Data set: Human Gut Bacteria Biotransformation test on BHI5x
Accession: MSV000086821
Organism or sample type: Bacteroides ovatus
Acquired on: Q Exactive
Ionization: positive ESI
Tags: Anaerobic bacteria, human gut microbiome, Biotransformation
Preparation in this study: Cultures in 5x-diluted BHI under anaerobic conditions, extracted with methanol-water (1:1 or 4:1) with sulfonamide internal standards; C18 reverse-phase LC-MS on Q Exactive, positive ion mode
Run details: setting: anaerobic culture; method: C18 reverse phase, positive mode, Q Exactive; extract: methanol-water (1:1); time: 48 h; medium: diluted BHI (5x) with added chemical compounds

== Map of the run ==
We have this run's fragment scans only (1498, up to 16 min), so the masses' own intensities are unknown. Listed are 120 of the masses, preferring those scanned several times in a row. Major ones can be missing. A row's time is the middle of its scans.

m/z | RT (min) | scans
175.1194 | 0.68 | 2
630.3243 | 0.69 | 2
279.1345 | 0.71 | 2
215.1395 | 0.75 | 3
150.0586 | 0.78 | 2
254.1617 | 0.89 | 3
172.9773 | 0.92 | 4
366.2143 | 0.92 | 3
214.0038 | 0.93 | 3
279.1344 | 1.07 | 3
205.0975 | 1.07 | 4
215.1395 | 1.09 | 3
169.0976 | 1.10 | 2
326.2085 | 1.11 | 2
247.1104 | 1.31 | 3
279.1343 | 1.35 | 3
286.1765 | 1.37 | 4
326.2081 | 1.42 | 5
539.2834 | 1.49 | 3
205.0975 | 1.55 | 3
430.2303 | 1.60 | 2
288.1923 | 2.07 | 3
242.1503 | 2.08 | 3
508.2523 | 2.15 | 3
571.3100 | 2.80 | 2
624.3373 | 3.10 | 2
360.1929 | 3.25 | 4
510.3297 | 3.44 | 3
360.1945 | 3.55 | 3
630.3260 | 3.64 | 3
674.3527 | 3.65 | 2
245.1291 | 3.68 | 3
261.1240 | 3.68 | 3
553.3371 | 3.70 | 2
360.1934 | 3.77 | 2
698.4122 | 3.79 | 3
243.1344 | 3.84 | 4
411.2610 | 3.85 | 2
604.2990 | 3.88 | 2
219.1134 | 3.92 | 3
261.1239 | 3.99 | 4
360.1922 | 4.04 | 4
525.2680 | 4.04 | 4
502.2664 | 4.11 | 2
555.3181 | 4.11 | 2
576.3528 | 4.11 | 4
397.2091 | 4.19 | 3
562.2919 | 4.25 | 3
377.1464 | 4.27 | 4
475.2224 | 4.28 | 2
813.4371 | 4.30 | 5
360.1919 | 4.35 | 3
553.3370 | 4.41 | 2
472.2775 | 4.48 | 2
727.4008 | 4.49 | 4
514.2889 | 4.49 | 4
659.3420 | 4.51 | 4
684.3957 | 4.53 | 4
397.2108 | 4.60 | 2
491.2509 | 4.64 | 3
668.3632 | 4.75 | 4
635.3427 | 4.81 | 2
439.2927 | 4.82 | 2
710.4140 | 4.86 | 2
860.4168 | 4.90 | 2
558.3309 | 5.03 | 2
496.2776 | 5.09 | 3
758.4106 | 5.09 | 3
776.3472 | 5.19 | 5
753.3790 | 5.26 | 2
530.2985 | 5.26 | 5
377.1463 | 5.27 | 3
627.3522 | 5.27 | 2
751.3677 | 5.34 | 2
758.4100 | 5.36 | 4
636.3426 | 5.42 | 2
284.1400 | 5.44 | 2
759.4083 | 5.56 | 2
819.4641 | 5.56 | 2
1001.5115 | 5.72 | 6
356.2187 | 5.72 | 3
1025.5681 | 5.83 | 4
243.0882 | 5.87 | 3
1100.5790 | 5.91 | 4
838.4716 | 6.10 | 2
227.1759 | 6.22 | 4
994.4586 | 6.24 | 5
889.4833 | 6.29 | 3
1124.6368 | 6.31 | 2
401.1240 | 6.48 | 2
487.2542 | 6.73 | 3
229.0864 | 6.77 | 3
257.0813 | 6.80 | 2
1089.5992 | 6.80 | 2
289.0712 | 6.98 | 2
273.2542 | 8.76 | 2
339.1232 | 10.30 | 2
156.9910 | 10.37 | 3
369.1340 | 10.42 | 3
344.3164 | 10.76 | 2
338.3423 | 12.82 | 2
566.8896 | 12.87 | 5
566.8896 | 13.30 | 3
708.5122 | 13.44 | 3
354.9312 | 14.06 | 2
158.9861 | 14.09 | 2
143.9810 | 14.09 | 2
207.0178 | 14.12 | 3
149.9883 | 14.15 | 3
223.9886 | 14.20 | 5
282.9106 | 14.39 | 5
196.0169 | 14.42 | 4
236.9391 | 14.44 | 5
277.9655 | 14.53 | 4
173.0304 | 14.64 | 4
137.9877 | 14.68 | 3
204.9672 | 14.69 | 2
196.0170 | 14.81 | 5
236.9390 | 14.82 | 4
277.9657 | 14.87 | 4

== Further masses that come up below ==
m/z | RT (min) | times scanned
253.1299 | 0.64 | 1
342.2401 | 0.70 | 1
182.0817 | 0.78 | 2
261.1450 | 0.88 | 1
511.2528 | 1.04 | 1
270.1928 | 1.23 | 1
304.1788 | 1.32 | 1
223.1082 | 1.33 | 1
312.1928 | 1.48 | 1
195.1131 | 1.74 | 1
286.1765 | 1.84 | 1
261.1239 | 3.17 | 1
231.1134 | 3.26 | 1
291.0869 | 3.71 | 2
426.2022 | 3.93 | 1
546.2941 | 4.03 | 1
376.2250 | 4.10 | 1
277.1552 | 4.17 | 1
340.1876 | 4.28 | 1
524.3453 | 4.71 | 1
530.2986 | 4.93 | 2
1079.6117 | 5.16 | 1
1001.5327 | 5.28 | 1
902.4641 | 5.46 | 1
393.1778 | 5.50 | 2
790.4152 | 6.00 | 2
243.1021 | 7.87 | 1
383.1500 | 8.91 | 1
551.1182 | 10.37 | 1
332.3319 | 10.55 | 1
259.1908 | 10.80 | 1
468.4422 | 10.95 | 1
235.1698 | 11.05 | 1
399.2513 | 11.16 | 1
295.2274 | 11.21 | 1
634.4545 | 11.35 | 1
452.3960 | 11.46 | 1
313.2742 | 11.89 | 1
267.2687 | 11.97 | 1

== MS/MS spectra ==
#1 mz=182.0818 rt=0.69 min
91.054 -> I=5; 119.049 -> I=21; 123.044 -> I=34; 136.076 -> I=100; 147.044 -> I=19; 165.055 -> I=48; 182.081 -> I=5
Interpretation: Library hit: Tyrosine; C9H11NO3; [M+H]+; O=C(O)C(N)Cc1ccc(O)cc1. (Organic acids and derivatives / Carboxylic acids and derivatives).
Peaks: 91.054 C7H7+; 119.049 C8H7O+; 123.044 C7H7O2+; 136.076 C8H10NO+; 147.044 C9H7O2+; 165.055 C9H9O3+; 182.081 precursor

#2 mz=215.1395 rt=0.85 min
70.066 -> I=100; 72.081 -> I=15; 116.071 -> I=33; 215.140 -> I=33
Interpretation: C10H18N2O3, [M+H]+: H-Pro-Val-OH or an isomer (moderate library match). N(C(=O)C1CCCN1)C(C(=O)O)C(C)C. Compound class: Organic acids and derivatives > Carboxylic acids and derivatives.
Peaks: 70.066 C4H8N+; 72.081 C4H10N+; 116.071 C5H10NO2+; 215.140 precursor

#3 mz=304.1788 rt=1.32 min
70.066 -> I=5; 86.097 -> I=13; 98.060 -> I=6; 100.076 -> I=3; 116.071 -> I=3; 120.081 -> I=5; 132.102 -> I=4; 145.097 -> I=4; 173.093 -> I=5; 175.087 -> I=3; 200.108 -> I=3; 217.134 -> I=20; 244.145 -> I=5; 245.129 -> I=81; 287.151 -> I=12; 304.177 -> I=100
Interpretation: [M+H]+ of C15H21N5O2; probably N=C(N)NCCCC1NC(=O)C(Cc2ccccc2)NC1=O or a near isomer. Likely class: Carboxylic acids and derivatives.
Peaks: 70.066 C4H8N+; 86.097 C5H12N+; 98.060 C5H8NO+; 120.081 C8H10N+; 132.102 C6H14NO2+; 145.097 C6H13N2O2+; 217.134 C13H17N2O+; 244.145 C14H18N3O+; 245.129 C14H17N2O2+; 287.151 C15H19N4O2+; 304.177 precursor

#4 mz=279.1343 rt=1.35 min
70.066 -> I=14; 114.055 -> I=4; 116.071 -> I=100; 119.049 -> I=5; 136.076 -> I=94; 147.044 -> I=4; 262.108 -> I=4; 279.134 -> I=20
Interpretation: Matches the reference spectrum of tyrosyl-proline. Formula C14H18N2O4, ion [M+H]+, structure NC(Cc1ccc(O)cc1)C(=O)N1CCCC1C(=O)O. Class: Carboxylic acids and derivatives.
Peaks: 70.066 C4H8N+ pyrrolinium (proline/pyrrolidine immonium); 114.055 C5H8NO2+ (*N1CCCC1C(=O)O); 116.071 C5H10NO2+ (*N1CCCC1C(=O)O); 119.049 C8H7O+; 136.076 C8H10NO+ tyrosine immonium; 147.044 C9H7O2+; 262.108 C14H16NO4+; 279.134 precursor

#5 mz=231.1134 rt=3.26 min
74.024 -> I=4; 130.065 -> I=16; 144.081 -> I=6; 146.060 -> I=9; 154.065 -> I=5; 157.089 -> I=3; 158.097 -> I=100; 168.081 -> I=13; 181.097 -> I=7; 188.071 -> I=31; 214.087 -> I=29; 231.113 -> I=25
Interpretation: C13H14N2O2, seen as [M+H]+. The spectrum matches Tetrahydroharman-3-carboxylic acid, CC1NC(C(=O)O)Cc2c1[nH]c1ccccc21 (MSI level 2).
Peaks: 74.024 C2H4NO2+; 130.065 C9H8N+ indolylmethyl (quinolinium); 144.081 C10H10N+; 146.060 C9H8NO+; 154.065 C11H8N+; 158.097 C11H12N+; 168.081 C12H10N+; 188.071 C11H10NO2+; 214.087 C13H12NO2+; 231.113 precursor

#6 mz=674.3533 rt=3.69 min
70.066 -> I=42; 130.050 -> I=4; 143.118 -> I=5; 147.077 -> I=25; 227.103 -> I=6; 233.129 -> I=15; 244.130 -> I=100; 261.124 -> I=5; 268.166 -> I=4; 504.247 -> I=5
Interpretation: [M+H]+ of C32H47N7O9; a weak lead is CC(N)C(=O)NC(C(=O)N1CCCC1C(=O)NC(Cc1ccc(O)cc1)C(=O)N1CCCC1C(=O)NC(CCC(N)=O)C(=O)O)C(C)C or something close to it. Likely class: Carboxylic acids and derivatives.
Peaks: 70.066 C4H8N+; 143.118 C7H15N2O+; 147.077 C5H11N2O3+; 227.103 C10H15N2O4+; 233.129 C13H17N2O2+; 244.130 C10H18N3O4+; 261.124 C14H17N2O3+; 504.247 C24H34N5O7+
Possible structures for C32H47N7O9 [M+H]+ (probability): 0.47 CC(N)C(=O)NC(C(=O)N1CCCC1C(=O)NC(Cc1ccc(O)cc1)C(=O)N1CCCC1C(=O)NC(CCC(N)=O)C(=O)O)C(C)C; 0.53 other

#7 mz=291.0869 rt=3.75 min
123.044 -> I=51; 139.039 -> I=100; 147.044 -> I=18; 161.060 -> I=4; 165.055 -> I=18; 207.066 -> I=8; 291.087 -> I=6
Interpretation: epicatechin, C15H14O6, [M+H]+, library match (level 2). SMILES Oc1cc(O)c2c(c1)OC(c1ccc(O)c(O)c1)C(O)C2 Could also be 3`,4,4`,5,7-Pentahydroxyflavan (Oc1cc(O)c2c(c1)OC(c1ccc(O)c(O)c1)CC2O). Belongs to Flavonoids.
Peaks: 123.044 C7H7O2+; 139.039 C7H7O3+; 147.044 C9H7O2+; 161.060 C10H9O2+; 165.055 C9H9O3+; 207.066 C11H11O4+; 291.087 precursor

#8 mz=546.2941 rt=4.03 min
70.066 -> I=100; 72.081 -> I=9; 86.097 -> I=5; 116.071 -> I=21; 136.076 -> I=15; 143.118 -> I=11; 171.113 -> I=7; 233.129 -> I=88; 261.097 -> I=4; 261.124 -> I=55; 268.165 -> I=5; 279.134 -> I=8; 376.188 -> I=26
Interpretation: [M+H]+ of C27H39N5O7; a weak lead is CC(N)C(=O)NC(C(=O)N1CCCC1C(=O)NC(Cc1ccc(O)cc1)C(=O)N1CCCC1C(=O)O)C(C)C or something close to it. Likely class: Polypeptides.
Peaks: 70.066 C4H8N+; 72.081 C4H10N+; 86.097 C5H12N+; 116.071 C5H10NO2+; 136.076 C8H10NO+; 143.118 C7H15N2O+; 171.113 C8H15N2O2+; 233.129 C13H17N2O2+; 261.124 C14H17N2O3+; 268.165 C13H22N3O3+; 279.134 C14H19N2O4+; 376.188 C19H26N3O5+

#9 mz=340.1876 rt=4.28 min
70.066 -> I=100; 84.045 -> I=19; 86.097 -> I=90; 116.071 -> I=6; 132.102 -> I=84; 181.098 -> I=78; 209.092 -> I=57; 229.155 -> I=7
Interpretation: [M+H]+ of C16H25N3O5; a weak lead is CCC(C)C(NC(=O)C1CCC(=O)N1)C(=O)N1CCCC1C(=O)O or something close to it.
Peaks: 70.066 C4H8N+; 84.045 C4H6NO+; 86.097 C5H12N+; 116.071 C5H10NO2+; 132.102 C6H14NO2+; 181.098 C9H13N2O2+; 209.092 C10H13N2O3+; 229.155 C11H21N2O3+
Possible structures for C16H25N3O5 [M+H]+ (probability): 0.06 CCC(C)C(NC(=O)C1CCC(=O)N1)C(=O)N1CCCC1C(=O)O; 0.03 CC(C)CC(NC(=O)C1CCCN1C(=O)C1CCC(=O)N1)C(=O)O (in silico); 0.03 CCC(C)C(NC(=O)C1CCCN1C(=O)C1CCC(=O)N1)C(=O)O (in silico); 0.88 other

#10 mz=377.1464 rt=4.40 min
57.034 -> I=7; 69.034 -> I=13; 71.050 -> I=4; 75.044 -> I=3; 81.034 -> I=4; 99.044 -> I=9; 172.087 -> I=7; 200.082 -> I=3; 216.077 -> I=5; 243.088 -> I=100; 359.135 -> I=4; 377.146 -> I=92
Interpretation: Level 2: Riboflavin | C17H20N4O6 | [M+H]+ | OC(C(O)CO)C(O)Cn1c2nc(=O)nc(O)c-2nc2cc(C)c(C)cc21. Compound class: Pteridines and derivatives.
Peaks: 57.034 C3H5O+; 69.034 C4H5O+; 71.050 C4H7O+; 75.044 C3H7O2+; 81.034 C5H5O+; 99.044 C5H7O2+; 172.087 C10H10N3+; 200.082 C11H10N3O+; 216.077 C11H10N3O2+; 243.088 C12H11N4O2+ (*n1c2nc(=O)nc(O)c-2nc2cc(C)c(C)cc21); 359.135 C17H19N4O5+; 377.146 precursor

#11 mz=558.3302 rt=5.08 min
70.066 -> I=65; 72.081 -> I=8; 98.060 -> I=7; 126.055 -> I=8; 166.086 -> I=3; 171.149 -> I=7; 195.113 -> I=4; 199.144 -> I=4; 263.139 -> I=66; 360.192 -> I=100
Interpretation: [M+H]+ of C29H43N5O6; probably CC(C)C(N)C(=O)NC(C(=O)N1CCCC1C(=O)N1CCCC1C(=O)NC(Cc1ccccc1)C(=O)O)C(C)C or a near isomer. Likely class: Polypeptides.
Peaks: 70.066 C4H8N+; 72.081 C4H10N+; 98.060 C5H8NO+; 126.055 C6H8NO2+; 171.149 C9H19N2O+; 263.139 C14H19N2O3+; 360.192 C19H26N3O4+

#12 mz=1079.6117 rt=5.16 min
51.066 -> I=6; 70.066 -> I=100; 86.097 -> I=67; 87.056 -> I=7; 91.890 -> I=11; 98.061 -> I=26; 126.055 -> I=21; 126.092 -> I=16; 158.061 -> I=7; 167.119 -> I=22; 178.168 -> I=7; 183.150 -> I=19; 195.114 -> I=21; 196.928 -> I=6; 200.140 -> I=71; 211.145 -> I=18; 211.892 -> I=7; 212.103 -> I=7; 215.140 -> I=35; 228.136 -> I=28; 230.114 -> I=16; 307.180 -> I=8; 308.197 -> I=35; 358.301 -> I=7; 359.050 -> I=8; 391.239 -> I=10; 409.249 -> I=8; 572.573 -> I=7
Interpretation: [M+H]+ of C49H82N12O15; a weak lead is CCC(C)C(NC(=O)C(N)CC(N)=O)C(=O)N1CCCC1C(=O)N1CCCC1C(=O)NC(CC(C)C)C(=O)NC(C(=O)NC(CCC(N)=O)C(=O)NC(C(=O)N1CCCC1C(=O)NC(C(=O)O)C(C)C)C(C)O)C(C)O or something close to it.
Peaks: 70.066 C4H8N+; 86.097 C5H12N+; 87.056 C3H7N2O+; 98.061 C5H8NO+; 126.055 C6H8NO2+; 126.092 C7H12NO+; 158.061 C10H8NO+; 167.119 C9H15N2O+; 183.150 C10H19N2O+; 200.140 C9H18N3O2+; 211.145 C11H19N2O2+; 212.103 C9H14N3O3+; 215.140 C10H19N2O3+; 230.114 C9H16N3O4+; 307.180 C20H23N2O+; 308.197 C16H26N3O3+; 391.239 C25H31N2O2+; 409.249 C25H33N2O3+
Possible structures for C49H82N12O15 [M+H]+ (probability): 0.25 CCC(C)C(NC(=O)C(N)CC(N)=O)C(=O)N1CCCC1C(=O)N1CCCC1C(=O)NC(CC(C)C)C(=O)NC(C(=O)NC(CCC(N)=O)C(=O)NC(C(=O)N1CCCC1C(=O)NC(C(=O)O)C(C)C)C(C)O)C(C)O; 0.75 other

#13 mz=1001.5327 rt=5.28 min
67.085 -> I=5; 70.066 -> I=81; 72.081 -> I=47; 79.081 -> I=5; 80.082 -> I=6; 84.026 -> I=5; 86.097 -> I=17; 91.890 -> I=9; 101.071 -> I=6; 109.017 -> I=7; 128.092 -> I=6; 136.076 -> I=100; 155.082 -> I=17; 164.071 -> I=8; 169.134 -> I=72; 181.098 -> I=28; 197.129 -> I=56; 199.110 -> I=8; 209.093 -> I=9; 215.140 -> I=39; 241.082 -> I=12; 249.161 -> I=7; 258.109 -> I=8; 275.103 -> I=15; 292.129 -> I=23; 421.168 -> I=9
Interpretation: [M+H]+ of C47H72N10O14; probably CC(C)CC(NC(=O)C(NC(=O)C1CCCN1C(=O)C(CCC(=O)O)NC(=O)C(CCC(N)=O)NC(=O)C(N)Cc1ccc(O)cc1)C(C)C)C(=O)NCC(=O)N1CCCC1C(=O)NC(C(=O)O)C(C)C or a near isomer. Likely class: Carboxylic acids and derivatives.
Peaks: 70.066 C4H8N+; 72.081 C4H10N+; 86.097 C5H12N+; 101.071 C4H9N2O+; 136.076 C8H10NO+; 155.082 C7H11N2O2+; 164.071 C9H10NO2+; 169.134 C9H17N2O+; 181.098 C9H13N2O2+; 197.129 C10H17N2O2+; 209.093 C10H13N2O3+; 215.140 C10H19N2O3+; 241.082 C10H13N2O5+; 249.161 C14H21N2O2+; 275.103 C14H15N2O4+; 292.129 C14H18N3O4+

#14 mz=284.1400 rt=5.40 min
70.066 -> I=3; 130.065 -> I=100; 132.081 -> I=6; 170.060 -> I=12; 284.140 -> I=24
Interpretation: Level 2: cyclo(L-Trp-L-Pro) | C16H17N3O2 | [M+H]+ | O=C1NC(Cc2c[nH]c3ccccc23)C(=O)N2CCCC12.
Peaks: 70.066 C4H8N+ pyrrolinium (proline/pyrrolidine immonium); 130.065 C9H8N+ indolylmethyl (quinolinium); 132.081 C9H10N+ (*Cc1c[nH]c2ccccc12); 170.060 C11H8NO+; 284.140 precursor

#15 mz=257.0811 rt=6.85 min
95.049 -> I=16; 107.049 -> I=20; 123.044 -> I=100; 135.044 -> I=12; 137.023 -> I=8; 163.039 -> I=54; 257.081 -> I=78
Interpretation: Level 2: Dihydrodaidzein | C15H12O4 | [M+H]+ | c1cc(C2COc3cc(O)ccc3C2=O)ccc1O. Belongs to Phenylpropanoids and polyketides > Isoflavonoids.
Peaks: 95.049 C6H7O+ (*c1ccc(O)cc1); 107.049 C7H7O+; 123.044 C7H7O2+; 135.044 C8H7O2+; 137.023 C7H5O3+; 163.039 C9H7O3+ (*C1COc2cc(O)ccc2C1=O); 257.081 precursor

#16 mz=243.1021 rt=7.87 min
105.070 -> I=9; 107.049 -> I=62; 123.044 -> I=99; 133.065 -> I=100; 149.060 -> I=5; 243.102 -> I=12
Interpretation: Putatively Equol (C15H14O3, [M+H]+): c12cc(O)ccc1CC(c1ccc(O)cc1)CO2 Isomers are not excluded.
Peaks: 105.070 C8H9+; 107.049 C7H7O+ hydroxybenzyl; 123.044 C7H7O2+; 133.065 C9H9O+; 149.060 C9H9O2+ (*C1COc2cc(O)ccc2C1); 243.102 precursor

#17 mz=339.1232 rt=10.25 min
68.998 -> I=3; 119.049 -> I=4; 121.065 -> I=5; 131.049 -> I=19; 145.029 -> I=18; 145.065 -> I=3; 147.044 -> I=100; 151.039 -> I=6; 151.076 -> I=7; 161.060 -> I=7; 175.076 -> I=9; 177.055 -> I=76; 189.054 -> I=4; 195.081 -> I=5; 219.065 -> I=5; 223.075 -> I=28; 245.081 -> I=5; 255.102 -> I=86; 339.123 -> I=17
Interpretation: Level 2: Demethoxycurcumin | C20H18O5 | [M+H]+ | COc1cc(C=CC(=O)CC(=O)C=Cc2ccc(O)cc2)ccc1O.
Peaks: 68.998 C3HO2+; 119.049 C8H7O+ (*C=Cc1ccc(O)cc1); 121.065 C8H9O+ (*C=Cc1ccc(O)cc1); 131.049 C9H7O+; 145.029 C9H5O2+; 145.065 C10H9O+; 147.044 C9H7O2+ coumaroyl acylium; 151.039 C8H7O3+; 151.076 C9H11O2+; 161.060 C10H9O2+ (*CC(=O)C=Cc1ccc(O)cc1); 175.076 C11H11O2+; 177.055 C10H9O3+ feruloyl acylium; 189.054 C11H9O3+; 195.081 C14H11O+; 219.065 C12H11O4+ (*C(=O)CC(=O)C=Cc1ccc(O)c(OC)c1); 223.075 C15H11O2+; 255.102 C16H15O3+; 339.123 precursor

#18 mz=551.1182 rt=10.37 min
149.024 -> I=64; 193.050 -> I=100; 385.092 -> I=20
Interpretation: Likely O=C(O)c1ccc(C(=O)OCCOC(=O)c2ccc(C(=O)OCCOC(=O)c3ccc(C(=O)O)cc3)cc2)cc1 (C28H22O12, [M+H]+). Likely class: Carboxylic acids and derivatives.
Peaks: 149.024 C8H5O3+ (*C(=O)c1ccc(C(=O)O)cc1); 193.050 C10H9O4+ (*CCOC(=O)c1ccc(C(=O)O)cc1); 385.092 C20H17O8+ (*CCOC(=O)c1ccc(C(=O)OCCOC(=O)c2ccc(C(=O)O)cc2)cc1)
Possible structures for C28H22O12 [M+H]+ (probability): 0.74 O=C(O)c1ccc(C(=O)OCCOC(=O)c2ccc(C(=O)OCCOC(=O)c3ccc(C(=O)O)cc3)cc2)cc1; 0.26 other

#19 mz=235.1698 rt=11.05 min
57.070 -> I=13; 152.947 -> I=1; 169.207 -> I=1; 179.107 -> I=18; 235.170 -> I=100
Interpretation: Tentatively 3,5-Ditert-butyl-4-hydroxybenzaldehyde, CC(C)(C)c1cc(C=O)cc(C(C)(C)C)c1O (C15H22O2, [M+H]+).
Peaks: 57.070 C4H9+; 179.107 C11H15O2+; 235.170 precursor
Possible structures for C15H22O2 [M+H]+ (probability): 0.69 3,5-Ditert-butyl-4-hydroxybenzaldehyde, CC(C)(C)c1cc(C=O)cc(C(C)(C)C)c1O; 0.19 3,5-Di-tert-butylsalicylaldehyde, CC(C)(C)c1cc(C=O)c(O)c(C(C)(C)C)c1; 0.03 3,5-Di-tert-butylbenzoic acid, CC(C)(C)c1cc(C(=O)O)cc(C(C)(C)C)c1; 0.09 other

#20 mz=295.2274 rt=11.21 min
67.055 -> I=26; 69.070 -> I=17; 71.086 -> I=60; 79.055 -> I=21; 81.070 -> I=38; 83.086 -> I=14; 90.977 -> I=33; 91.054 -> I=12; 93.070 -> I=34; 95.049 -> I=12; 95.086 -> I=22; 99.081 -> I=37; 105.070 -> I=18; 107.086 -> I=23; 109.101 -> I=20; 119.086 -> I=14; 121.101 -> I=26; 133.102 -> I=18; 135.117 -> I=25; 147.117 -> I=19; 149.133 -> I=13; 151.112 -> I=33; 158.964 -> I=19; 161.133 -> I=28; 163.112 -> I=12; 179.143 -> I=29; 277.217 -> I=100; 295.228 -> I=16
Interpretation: A weak lead: FA 18:3;O, C18H30O3, [M+H]+.
Peaks: 67.055 C5H7+; 69.070 C5H9+; 71.086 C5H11+; 79.055 C6H7+; 81.070 C6H9+; 83.086 C6H11+; 91.054 C7H7+; 93.070 C7H9+; 95.049 C6H7O+; 95.086 C7H11+; 99.081 C6H11O+; 105.070 C8H9+; 107.086 C8H11+; 109.101 C8H13+; 119.086 C9H11+; 121.101 C9H13+; 133.102 C10H13+; 135.117 C10H15+; 147.117 C11H15+; 149.133 C11H17+; 151.112 C10H15O+; 161.133 C12H17+; 163.112 C11H15O+; 179.143 C12H19O+; 277.217 C18H29O2+; 295.228 precursor

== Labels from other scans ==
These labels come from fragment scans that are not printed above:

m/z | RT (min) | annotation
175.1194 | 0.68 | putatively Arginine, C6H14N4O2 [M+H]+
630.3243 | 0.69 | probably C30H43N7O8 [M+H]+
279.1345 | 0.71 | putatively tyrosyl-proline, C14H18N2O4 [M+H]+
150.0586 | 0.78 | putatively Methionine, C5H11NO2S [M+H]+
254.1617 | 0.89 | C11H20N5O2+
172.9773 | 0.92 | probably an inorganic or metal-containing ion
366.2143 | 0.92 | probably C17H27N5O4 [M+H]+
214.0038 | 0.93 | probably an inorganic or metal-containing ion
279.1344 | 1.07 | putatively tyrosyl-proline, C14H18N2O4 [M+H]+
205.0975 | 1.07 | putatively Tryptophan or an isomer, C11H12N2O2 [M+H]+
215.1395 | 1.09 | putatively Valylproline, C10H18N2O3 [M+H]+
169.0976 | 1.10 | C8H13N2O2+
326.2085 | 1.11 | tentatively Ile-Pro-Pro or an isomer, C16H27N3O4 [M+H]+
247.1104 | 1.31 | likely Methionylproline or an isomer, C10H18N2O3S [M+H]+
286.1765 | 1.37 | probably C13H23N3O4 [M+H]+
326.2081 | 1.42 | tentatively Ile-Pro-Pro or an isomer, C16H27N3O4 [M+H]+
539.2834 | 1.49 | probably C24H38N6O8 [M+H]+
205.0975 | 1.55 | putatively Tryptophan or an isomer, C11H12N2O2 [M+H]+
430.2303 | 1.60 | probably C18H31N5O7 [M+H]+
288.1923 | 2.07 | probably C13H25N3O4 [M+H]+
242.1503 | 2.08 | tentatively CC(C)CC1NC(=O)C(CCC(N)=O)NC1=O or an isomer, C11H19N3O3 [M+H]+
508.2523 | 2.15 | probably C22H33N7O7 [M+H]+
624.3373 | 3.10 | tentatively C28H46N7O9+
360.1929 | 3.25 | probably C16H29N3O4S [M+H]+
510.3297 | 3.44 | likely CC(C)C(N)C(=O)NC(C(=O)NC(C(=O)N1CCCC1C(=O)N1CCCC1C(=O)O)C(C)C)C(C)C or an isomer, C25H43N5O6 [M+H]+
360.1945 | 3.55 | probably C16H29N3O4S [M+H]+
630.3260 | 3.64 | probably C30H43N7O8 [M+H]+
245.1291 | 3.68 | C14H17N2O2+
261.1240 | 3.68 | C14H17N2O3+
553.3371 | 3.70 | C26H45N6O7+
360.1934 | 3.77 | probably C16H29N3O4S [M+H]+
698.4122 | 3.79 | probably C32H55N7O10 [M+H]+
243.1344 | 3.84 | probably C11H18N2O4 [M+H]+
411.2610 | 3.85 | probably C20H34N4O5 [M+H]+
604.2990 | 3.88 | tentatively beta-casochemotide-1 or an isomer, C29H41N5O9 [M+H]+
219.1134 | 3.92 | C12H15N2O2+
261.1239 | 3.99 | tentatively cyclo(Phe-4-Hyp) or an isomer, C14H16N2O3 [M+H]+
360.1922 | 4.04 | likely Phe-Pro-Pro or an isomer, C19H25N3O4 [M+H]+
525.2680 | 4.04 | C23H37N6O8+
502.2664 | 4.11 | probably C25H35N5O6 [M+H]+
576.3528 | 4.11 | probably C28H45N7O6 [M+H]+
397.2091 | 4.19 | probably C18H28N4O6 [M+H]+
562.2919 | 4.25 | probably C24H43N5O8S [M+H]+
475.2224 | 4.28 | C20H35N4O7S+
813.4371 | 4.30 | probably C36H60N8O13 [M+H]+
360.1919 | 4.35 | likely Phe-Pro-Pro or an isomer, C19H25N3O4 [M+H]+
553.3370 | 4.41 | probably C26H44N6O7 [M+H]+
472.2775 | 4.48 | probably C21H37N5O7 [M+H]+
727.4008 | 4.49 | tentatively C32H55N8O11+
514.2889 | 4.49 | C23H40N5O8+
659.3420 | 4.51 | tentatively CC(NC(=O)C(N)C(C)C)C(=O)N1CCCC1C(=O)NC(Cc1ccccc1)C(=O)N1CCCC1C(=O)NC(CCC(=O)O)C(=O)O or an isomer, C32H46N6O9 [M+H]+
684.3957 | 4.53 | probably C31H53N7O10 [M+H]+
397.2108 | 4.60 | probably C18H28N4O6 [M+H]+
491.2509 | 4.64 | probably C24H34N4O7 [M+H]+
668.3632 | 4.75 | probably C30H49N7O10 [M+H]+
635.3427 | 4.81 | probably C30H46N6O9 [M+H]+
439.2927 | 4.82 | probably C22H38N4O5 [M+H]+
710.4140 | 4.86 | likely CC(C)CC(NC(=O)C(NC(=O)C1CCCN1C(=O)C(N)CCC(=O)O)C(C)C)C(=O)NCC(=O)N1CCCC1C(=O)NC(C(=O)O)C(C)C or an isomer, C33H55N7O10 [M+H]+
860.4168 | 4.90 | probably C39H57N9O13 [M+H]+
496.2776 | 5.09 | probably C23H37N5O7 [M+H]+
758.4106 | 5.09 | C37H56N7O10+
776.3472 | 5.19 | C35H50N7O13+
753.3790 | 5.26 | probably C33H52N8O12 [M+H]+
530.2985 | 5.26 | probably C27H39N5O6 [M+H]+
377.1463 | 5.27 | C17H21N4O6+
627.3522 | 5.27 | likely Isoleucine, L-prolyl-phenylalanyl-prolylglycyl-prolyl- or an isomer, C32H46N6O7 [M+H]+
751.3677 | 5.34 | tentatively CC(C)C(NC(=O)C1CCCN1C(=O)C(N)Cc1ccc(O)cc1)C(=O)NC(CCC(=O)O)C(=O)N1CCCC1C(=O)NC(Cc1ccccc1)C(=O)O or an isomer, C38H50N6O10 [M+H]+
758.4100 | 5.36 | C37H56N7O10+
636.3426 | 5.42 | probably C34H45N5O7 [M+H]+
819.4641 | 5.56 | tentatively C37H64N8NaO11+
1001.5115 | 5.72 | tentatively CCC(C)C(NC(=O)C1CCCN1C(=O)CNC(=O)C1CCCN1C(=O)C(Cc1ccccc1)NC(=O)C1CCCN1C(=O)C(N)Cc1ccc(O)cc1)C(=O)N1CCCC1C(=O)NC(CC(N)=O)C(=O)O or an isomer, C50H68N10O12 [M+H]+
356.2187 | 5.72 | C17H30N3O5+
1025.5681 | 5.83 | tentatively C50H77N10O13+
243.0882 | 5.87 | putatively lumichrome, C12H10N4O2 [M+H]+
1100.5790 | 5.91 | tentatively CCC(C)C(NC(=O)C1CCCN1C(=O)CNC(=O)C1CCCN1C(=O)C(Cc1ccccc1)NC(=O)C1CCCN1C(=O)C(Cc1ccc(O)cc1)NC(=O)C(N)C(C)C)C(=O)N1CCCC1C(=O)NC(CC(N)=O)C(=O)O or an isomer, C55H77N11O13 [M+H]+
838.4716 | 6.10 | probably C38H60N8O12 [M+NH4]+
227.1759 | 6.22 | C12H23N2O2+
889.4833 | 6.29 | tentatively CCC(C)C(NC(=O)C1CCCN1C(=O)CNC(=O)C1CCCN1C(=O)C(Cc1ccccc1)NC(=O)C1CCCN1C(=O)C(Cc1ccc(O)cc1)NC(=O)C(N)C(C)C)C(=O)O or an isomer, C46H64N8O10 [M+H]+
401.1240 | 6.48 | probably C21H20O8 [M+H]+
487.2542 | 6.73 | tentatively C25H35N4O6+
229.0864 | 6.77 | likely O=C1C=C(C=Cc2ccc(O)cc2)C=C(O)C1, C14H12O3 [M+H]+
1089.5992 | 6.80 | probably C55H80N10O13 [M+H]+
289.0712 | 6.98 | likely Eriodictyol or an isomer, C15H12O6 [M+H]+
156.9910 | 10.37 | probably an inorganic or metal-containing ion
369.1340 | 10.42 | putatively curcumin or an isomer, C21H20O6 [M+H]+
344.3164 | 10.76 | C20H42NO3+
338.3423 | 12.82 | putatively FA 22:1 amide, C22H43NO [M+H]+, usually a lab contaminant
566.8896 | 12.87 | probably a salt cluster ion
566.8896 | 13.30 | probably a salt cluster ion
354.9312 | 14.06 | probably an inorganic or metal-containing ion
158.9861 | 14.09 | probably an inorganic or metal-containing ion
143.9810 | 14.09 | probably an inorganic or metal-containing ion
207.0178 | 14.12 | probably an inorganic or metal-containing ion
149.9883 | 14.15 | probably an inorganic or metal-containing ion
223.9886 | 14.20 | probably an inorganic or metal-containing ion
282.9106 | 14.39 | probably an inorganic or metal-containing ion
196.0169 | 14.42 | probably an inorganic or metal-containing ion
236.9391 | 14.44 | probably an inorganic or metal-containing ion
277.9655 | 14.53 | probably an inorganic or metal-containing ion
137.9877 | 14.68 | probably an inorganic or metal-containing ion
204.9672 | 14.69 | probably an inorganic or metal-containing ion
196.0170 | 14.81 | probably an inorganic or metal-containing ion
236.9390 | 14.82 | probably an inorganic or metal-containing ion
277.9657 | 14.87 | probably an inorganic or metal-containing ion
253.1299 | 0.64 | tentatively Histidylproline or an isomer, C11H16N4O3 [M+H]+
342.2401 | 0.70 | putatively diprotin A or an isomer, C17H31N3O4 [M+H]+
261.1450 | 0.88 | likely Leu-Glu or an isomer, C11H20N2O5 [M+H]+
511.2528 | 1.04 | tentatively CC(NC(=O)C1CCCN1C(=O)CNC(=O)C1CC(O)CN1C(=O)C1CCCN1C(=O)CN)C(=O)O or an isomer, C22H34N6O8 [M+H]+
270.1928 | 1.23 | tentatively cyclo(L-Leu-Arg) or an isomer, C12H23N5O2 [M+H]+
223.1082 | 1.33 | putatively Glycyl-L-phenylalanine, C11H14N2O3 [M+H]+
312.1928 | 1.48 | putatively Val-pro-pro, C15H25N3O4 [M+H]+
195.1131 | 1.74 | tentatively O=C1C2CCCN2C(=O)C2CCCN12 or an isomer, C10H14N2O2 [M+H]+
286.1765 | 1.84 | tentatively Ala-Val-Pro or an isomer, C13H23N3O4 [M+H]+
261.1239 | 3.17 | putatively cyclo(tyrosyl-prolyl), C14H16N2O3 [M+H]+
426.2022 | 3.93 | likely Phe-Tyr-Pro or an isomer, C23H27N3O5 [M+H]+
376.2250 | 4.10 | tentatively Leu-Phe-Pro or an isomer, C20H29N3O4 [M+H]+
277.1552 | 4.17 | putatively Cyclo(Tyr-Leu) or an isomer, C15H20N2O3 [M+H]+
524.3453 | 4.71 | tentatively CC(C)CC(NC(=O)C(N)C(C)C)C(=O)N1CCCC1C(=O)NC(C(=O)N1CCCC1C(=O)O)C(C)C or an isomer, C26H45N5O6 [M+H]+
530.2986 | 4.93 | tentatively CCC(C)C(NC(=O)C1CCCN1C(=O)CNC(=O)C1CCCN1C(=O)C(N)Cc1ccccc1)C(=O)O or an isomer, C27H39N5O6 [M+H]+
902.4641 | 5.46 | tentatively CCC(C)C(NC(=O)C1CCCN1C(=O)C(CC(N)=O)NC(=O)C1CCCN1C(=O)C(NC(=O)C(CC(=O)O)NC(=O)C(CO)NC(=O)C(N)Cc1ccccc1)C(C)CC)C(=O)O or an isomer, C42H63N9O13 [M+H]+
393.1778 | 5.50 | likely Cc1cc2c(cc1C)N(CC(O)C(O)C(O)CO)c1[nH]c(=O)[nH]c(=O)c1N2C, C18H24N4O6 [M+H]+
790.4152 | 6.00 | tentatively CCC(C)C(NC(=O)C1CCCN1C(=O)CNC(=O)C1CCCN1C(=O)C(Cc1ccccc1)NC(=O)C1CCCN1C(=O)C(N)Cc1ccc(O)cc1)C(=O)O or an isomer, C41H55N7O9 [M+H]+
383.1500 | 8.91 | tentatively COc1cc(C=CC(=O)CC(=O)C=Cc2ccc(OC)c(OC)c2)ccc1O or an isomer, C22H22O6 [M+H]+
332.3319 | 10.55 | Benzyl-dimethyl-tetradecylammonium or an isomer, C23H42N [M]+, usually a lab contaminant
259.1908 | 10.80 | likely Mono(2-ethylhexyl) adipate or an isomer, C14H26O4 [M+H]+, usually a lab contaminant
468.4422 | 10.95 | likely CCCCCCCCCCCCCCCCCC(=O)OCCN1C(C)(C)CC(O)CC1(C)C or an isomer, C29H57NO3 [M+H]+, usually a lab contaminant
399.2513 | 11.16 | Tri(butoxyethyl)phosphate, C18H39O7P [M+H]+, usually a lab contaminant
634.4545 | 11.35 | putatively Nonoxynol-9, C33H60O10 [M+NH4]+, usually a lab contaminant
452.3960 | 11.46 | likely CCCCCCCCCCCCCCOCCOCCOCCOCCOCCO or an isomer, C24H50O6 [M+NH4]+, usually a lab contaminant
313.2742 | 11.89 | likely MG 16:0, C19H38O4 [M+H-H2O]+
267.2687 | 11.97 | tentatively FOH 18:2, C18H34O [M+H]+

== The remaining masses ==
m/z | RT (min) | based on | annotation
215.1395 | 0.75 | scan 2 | tentatively H-Pro-Val-OH or an isomer, C10H18N2O3 [M+H]+
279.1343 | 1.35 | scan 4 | putatively tyrosyl-proline, C14H18N2O4 [M+H]+
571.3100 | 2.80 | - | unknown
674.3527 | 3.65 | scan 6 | tentatively CC(N)C(=O)NC(C(=O)N1CCCC1C(=O)NC(Cc1ccc(O)cc1)C(=O)N1CCCC1C(=O)NC(CCC(N)=O)C(=O)O)C(C)C or an isomer, C32H47N7O9 [M+H]+
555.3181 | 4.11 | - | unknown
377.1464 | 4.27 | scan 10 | putatively Riboflavin, C17H20N4O6 [M+H]+
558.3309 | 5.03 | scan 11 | likely CC(C)C(N)C(=O)NC(C(=O)N1CCCC1C(=O)N1CCCC1C(=O)NC(Cc1ccccc1)C(=O)O)C(C)C or an isomer, C29H43N5O6 [M+H]+
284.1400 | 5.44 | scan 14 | putatively cyclo(L-Trp-L-Pro), C16H17N3O2 [M+H]+
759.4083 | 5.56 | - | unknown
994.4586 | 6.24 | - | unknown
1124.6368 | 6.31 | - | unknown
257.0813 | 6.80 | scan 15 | putatively Dihydrodaidzein, C15H12O4 [M+H]+
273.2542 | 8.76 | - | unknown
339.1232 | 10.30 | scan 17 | putatively Demethoxycurcumin, C20H18O5 [M+H]+
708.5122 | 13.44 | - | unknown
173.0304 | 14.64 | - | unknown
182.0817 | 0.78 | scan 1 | putatively Tyrosine, C9H11NO3 [M+H]+
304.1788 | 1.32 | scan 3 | likely N=C(N)NCCCC1NC(=O)C(Cc2ccccc2)NC1=O or an isomer, C15H21N5O2 [M+H]+
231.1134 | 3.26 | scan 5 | putatively Tetrahydroharman-3-carboxylic acid, C13H14N2O2 [M+H]+
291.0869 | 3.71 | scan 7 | putatively epicatechin or an isomer, C15H14O6 [M+H]+
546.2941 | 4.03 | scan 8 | tentatively CC(N)C(=O)NC(C(=O)N1CCCC1C(=O)NC(Cc1ccc(O)cc1)C(=O)N1CCCC1C(=O)O)C(C)C or an isomer, C27H39N5O7 [M+H]+
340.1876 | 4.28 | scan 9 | tentatively CCC(C)C(NC(=O)C1CCC(=O)N1)C(=O)N1CCCC1C(=O)O or an isomer, C16H25N3O5 [M+H]+
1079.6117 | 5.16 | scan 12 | tentatively CCC(C)C(NC(=O)C(N)CC(N)=O)C(=O)N1CCCC1C(=O)N1CCCC1C(=O)NC(CC(C)C)C(=O)NC(C(=O)NC(CCC(N)=O)C(=O)NC(C(=O)N1CCCC1C(=O)NC(C(=O)O)C(C)C)C(C)O)C(C)O or an isomer, C49H82N12O15 [M+H]+
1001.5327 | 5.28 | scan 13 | likely CC(C)CC(NC(=O)C(NC(=O)C1CCCN1C(=O)C(CCC(=O)O)NC(=O)C(CCC(N)=O)NC(=O)C(N)Cc1ccc(O)cc1)C(C)C)C(=O)NCC(=O)N1CCCC1C(=O)NC(C(=O)O)C(C)C or an isomer, C47H72N10O14 [M+H]+
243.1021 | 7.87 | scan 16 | putatively Equol, C15H14O3 [M+H]+
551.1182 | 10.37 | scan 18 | likely O=C(O)c1ccc(C(=O)OCCOC(=O)c2ccc(C(=O)OCCOC(=O)c3ccc(C(=O)O)cc3)cc2)cc1, C28H22O12 [M+H]+, usually a lab contaminant
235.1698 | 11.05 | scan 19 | tentatively 3,5-Ditert-butyl-4-hydroxybenzaldehyde, C15H22O2 [M+H]+, usually a lab contaminant
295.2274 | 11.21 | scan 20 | tentatively FA 18:3;O, C18H30O3 [M+H]+

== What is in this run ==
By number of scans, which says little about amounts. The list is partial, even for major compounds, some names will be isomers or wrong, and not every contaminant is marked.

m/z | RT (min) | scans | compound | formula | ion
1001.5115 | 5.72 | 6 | tentatively CCC(C)C(NC(=O)C1CCCN1C(=O)CNC(=O)C1CCCN1C(=O)C(Cc1ccccc1)NC(=O)C1CCCN1C(=O)C(N)Cc1ccc(O)cc1)C(=O)N1CCCC1C(=O)NC(CC(N)=O)C(=O)O or an isomer | C50H68N10O12 | [M+H]+
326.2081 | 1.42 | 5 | tentatively Ile-Pro-Pro or an isomer | C16H27N3O4 | [M+H]+
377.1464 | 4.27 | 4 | putatively Riboflavin | C17H20N4O6 | [M+H]+
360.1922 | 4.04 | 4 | likely Phe-Pro-Pro or an isomer | C19H25N3O4 | [M+H]+
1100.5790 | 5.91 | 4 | tentatively CCC(C)C(NC(=O)C1CCCN1C(=O)CNC(=O)C1CCCN1C(=O)C(Cc1ccccc1)NC(=O)C1CCCN1C(=O)C(Cc1ccc(O)cc1)NC(=O)C(N)C(C)C)C(=O)N1CCCC1C(=O)NC(CC(N)=O)C(=O)O or an isomer | C55H77N11O13 | [M+H]+
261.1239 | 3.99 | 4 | tentatively cyclo(Phe-4-Hyp) or an isomer | C14H16N2O3 | [M+H]+
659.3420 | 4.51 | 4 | tentatively CC(NC(=O)C(N)C(C)C)C(=O)N1CCCC1C(=O)NC(Cc1ccccc1)C(=O)N1CCCC1C(=O)NC(CCC(=O)O)C(=O)O or an isomer | C32H46N6O9 | [M+H]+
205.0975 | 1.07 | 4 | putatively Tryptophan or an isomer | C11H12N2O2 | [M+H]+
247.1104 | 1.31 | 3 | likely Methionylproline or an isomer | C10H18N2O3S | [M+H]+
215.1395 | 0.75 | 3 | tentatively H-Pro-Val-OH or an isomer | C10H18N2O3 | [M+H]+
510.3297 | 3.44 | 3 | likely CC(C)C(N)C(=O)NC(C(=O)NC(C(=O)N1CCCC1C(=O)N1CCCC1C(=O)O)C(C)C)C(C)C or an isomer | C25H43N5O6 | [M+H]+
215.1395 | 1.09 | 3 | putatively Valylproline | C10H18N2O3 | [M+H]+
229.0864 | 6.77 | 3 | likely O=C1C=C(C=Cc2ccc(O)cc2)C=C(O)C1 | C14H12O3 | [M+H]+
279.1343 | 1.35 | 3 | putatively tyrosyl-proline | C14H18N2O4 | [M+H]+
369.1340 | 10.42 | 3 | putatively curcumin or an isomer | C21H20O6 | [M+H]+
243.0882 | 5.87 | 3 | putatively lumichrome | C12H10N4O2 | [M+H]+
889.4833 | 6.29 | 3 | tentatively CCC(C)C(NC(=O)C1CCCN1C(=O)CNC(=O)C1CCCN1C(=O)C(Cc1ccccc1)NC(=O)C1CCCN1C(=O)C(Cc1ccc(O)cc1)NC(=O)C(N)C(C)C)C(=O)O or an isomer | C46H64N8O10 | [M+H]+
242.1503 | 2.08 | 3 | tentatively CC(C)CC1NC(=O)C(CCC(N)=O)NC1=O or an isomer | C11H19N3O3 | [M+H]+
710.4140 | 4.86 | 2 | likely CC(C)CC(NC(=O)C(NC(=O)C1CCCN1C(=O)C(N)CCC(=O)O)C(C)C)C(=O)NCC(=O)N1CCCC1C(=O)NC(C(=O)O)C(C)C or an isomer | C33H55N7O10 | [M+H]+
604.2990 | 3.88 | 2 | tentatively beta-casochemotide-1 or an isomer | C29H41N5O9 | [M+H]+
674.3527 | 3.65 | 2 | tentatively CC(N)C(=O)NC(C(=O)N1CCCC1C(=O)NC(Cc1ccc(O)cc1)C(=O)N1CCCC1C(=O)NC(CCC(N)=O)C(=O)O)C(C)C or an isomer | C32H47N7O9 | [M+H]+
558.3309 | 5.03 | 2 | likely CC(C)C(N)C(=O)NC(C(=O)N1CCCC1C(=O)N1CCCC1C(=O)NC(Cc1ccccc1)C(=O)O)C(C)C or an isomer | C29H43N5O6 | [M+H]+
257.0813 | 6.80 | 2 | putatively Dihydrodaidzein | C15H12O4 | [M+H]+
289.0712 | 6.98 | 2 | likely Eriodictyol or an isomer | C15H12O6 | [M+H]+
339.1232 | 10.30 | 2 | putatively Demethoxycurcumin | C20H18O5 | [M+H]+
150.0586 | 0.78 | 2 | putatively Methionine | C5H11NO2S | [M+H]+
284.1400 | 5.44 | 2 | putatively cyclo(L-Trp-L-Pro) | C16H17N3O2 | [M+H]+
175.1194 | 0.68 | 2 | putatively Arginine | C6H14N4O2 | [M+H]+
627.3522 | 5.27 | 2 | likely Isoleucine, L-prolyl-phenylalanyl-prolylglycyl-prolyl- or an isomer | C32H46N6O7 | [M+H]+
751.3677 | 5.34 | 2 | tentatively CC(C)C(NC(=O)C1CCCN1C(=O)C(N)Cc1ccc(O)cc1)C(=O)NC(CCC(=O)O)C(=O)N1CCCC1C(=O)NC(Cc1ccccc1)C(=O)O or an isomer | C38H50N6O10 | [M+H]+
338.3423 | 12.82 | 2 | putatively FA 22:1 amide, usually a lab contaminant | C22H43NO | [M+H]+
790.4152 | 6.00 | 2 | tentatively CCC(C)C(NC(=O)C1CCCN1C(=O)CNC(=O)C1CCCN1C(=O)C(Cc1ccccc1)NC(=O)C1CCCN1C(=O)C(N)Cc1ccc(O)cc1)C(=O)O or an isomer | C41H55N7O9 | [M+H]+
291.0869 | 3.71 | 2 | putatively epicatechin or an isomer | C15H14O6 | [M+H]+
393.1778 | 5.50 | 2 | likely Cc1cc2c(cc1C)N(CC(O)C(O)C(O)CO)c1[nH]c(=O)[nH]c(=O)c1N2C | C18H24N4O6 | [M+H]+
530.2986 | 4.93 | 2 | tentatively CCC(C)C(NC(=O)C1CCCN1C(=O)CNC(=O)C1CCCN1C(=O)C(N)Cc1ccccc1)C(=O)O or an isomer | C27H39N5O6 | [M+H]+
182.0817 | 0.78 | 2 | putatively Tyrosine | C9H11NO3 | [M+H]+
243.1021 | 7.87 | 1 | putatively Equol | C15H14O3 | [M+H]+
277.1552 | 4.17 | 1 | putatively Cyclo(Tyr-Leu) or an isomer | C15H20N2O3 | [M+H]+
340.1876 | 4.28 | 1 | tentatively CCC(C)C(NC(=O)C1CCC(=O)N1)C(=O)N1CCCC1C(=O)O or an isomer | C16H25N3O5 | [M+H]+
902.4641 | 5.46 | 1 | tentatively CCC(C)C(NC(=O)C1CCCN1C(=O)C(CC(N)=O)NC(=O)C1CCCN1C(=O)C(NC(=O)C(CC(=O)O)NC(=O)C(CO)NC(=O)C(N)Cc1ccccc1)C(C)CC)C(=O)O or an isomer | C42H63N9O13 | [M+H]+
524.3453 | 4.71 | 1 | tentatively CC(C)CC(NC(=O)C(N)C(C)C)C(=O)N1CCCC1C(=O)NC(C(=O)N1CCCC1C(=O)O)C(C)C or an isomer | C26H45N5O6 | [M+H]+
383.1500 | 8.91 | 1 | tentatively COc1cc(C=CC(=O)CC(=O)C=Cc2ccc(OC)c(OC)c2)ccc1O or an isomer | C22H22O6 | [M+H]+
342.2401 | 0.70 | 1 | putatively diprotin A or an isomer | C17H31N3O4 | [M+H]+
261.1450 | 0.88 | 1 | likely Leu-Glu or an isomer | C11H20N2O5 | [M+H]+
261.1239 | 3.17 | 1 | putatively cyclo(tyrosyl-prolyl) | C14H16N2O3 | [M+H]+
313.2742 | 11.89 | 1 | likely MG 16:0 | C19H38O4 | [M+H-H2O]+
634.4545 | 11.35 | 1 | putatively Nonoxynol-9, usually a lab contaminant | C33H60O10 | [M+NH4]+
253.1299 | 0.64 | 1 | tentatively Histidylproline or an isomer | C11H16N4O3 | [M+H]+
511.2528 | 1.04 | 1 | tentatively CC(NC(=O)C1CCCN1C(=O)CNC(=O)C1CC(O)CN1C(=O)C1CCCN1C(=O)CN)C(=O)O or an isomer | C22H34N6O8 | [M+H]+
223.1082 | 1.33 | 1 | putatively Glycyl-L-phenylalanine | C11H14N2O3 | [M+H]+
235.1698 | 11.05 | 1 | tentatively 3,5-Ditert-butyl-4-hydroxybenzaldehyde, usually a lab contaminant | C15H22O2 | [M+H]+
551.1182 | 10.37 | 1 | likely O=C(O)c1ccc(C(=O)OCCOC(=O)c2ccc(C(=O)OCCOC(=O)c3ccc(C(=O)O)cc3)cc2)cc1, usually a lab contaminant | C28H22O12 | [M+H]+
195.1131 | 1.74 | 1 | tentatively O=C1C2CCCN2C(=O)C2CCCN12 or an isomer | C10H14N2O2 | [M+H]+
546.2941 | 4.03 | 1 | tentatively CC(N)C(=O)NC(C(=O)N1CCCC1C(=O)NC(Cc1ccc(O)cc1)C(=O)N1CCCC1C(=O)O)C(C)C or an isomer | C27H39N5O7 | [M+H]+
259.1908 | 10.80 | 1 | likely Mono(2-ethylhexyl) adipate or an isomer, usually a lab contaminant | C14H26O4 | [M+H]+
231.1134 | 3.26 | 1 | putatively Tetrahydroharman-3-carboxylic acid | C13H14N2O2 | [M+H]+
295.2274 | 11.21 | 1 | tentatively FA 18:3;O | C18H30O3 | [M+H]+
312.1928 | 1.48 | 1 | putatively Val-pro-pro | C15H25N3O4 | [M+H]+
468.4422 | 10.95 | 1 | likely CCCCCCCCCCCCCCCCCC(=O)OCCN1C(C)(C)CC(O)CC1(C)C or an isomer, usually a lab contaminant | C29H57NO3 | [M+H]+
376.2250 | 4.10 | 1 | tentatively Leu-Phe-Pro or an isomer | C20H29N3O4 | [M+H]+
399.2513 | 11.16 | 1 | Tri(butoxyethyl)phosphate, usually a lab contaminant | C18H39O7P | [M+H]+
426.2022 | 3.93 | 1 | likely Phe-Tyr-Pro or an isomer | C23H27N3O5 | [M+H]+
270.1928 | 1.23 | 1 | tentatively cyclo(L-Leu-Arg) or an isomer | C12H23N5O2 | [M+H]+
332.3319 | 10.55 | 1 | Benzyl-dimethyl-tetradecylammonium or an isomer, usually a lab contaminant | C23H42N | [M]+
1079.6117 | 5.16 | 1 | tentatively CCC(C)C(NC(=O)C(N)CC(N)=O)C(=O)N1CCCC1C(=O)N1CCCC1C(=O)NC(CC(C)C)C(=O)NC(C(=O)NC(CCC(N)=O)C(=O)NC(C(=O)N1CCCC1C(=O)NC(C(=O)O)C(C)C)C(C)O)C(C)O or an isomer | C49H82N12O15 | [M+H]+
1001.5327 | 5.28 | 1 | likely CC(C)CC(NC(=O)C(NC(=O)C1CCCN1C(=O)C(CCC(=O)O)NC(=O)C(CCC(N)=O)NC(=O)C(N)Cc1ccc(O)cc1)C(C)C)C(=O)NCC(=O)N1CCCC1C(=O)NC(C(=O)O)C(C)C or an isomer | C47H72N10O14 | [M+H]+
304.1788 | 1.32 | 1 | likely N=C(N)NCCCC1NC(=O)C(Cc2ccccc2)NC1=O or an isomer | C15H21N5O2 | [M+H]+
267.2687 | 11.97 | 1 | tentatively FOH 18:2 | C18H34O | [M+H]+
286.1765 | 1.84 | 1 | tentatively Ala-Val-Pro or an isomer | C13H23N3O4 | [M+H]+
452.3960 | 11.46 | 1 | likely CCCCCCCCCCCCCCOCCOCCOCCOCCOCCO or an isomer, usually a lab contaminant | C24H50O6 | [M+NH4]+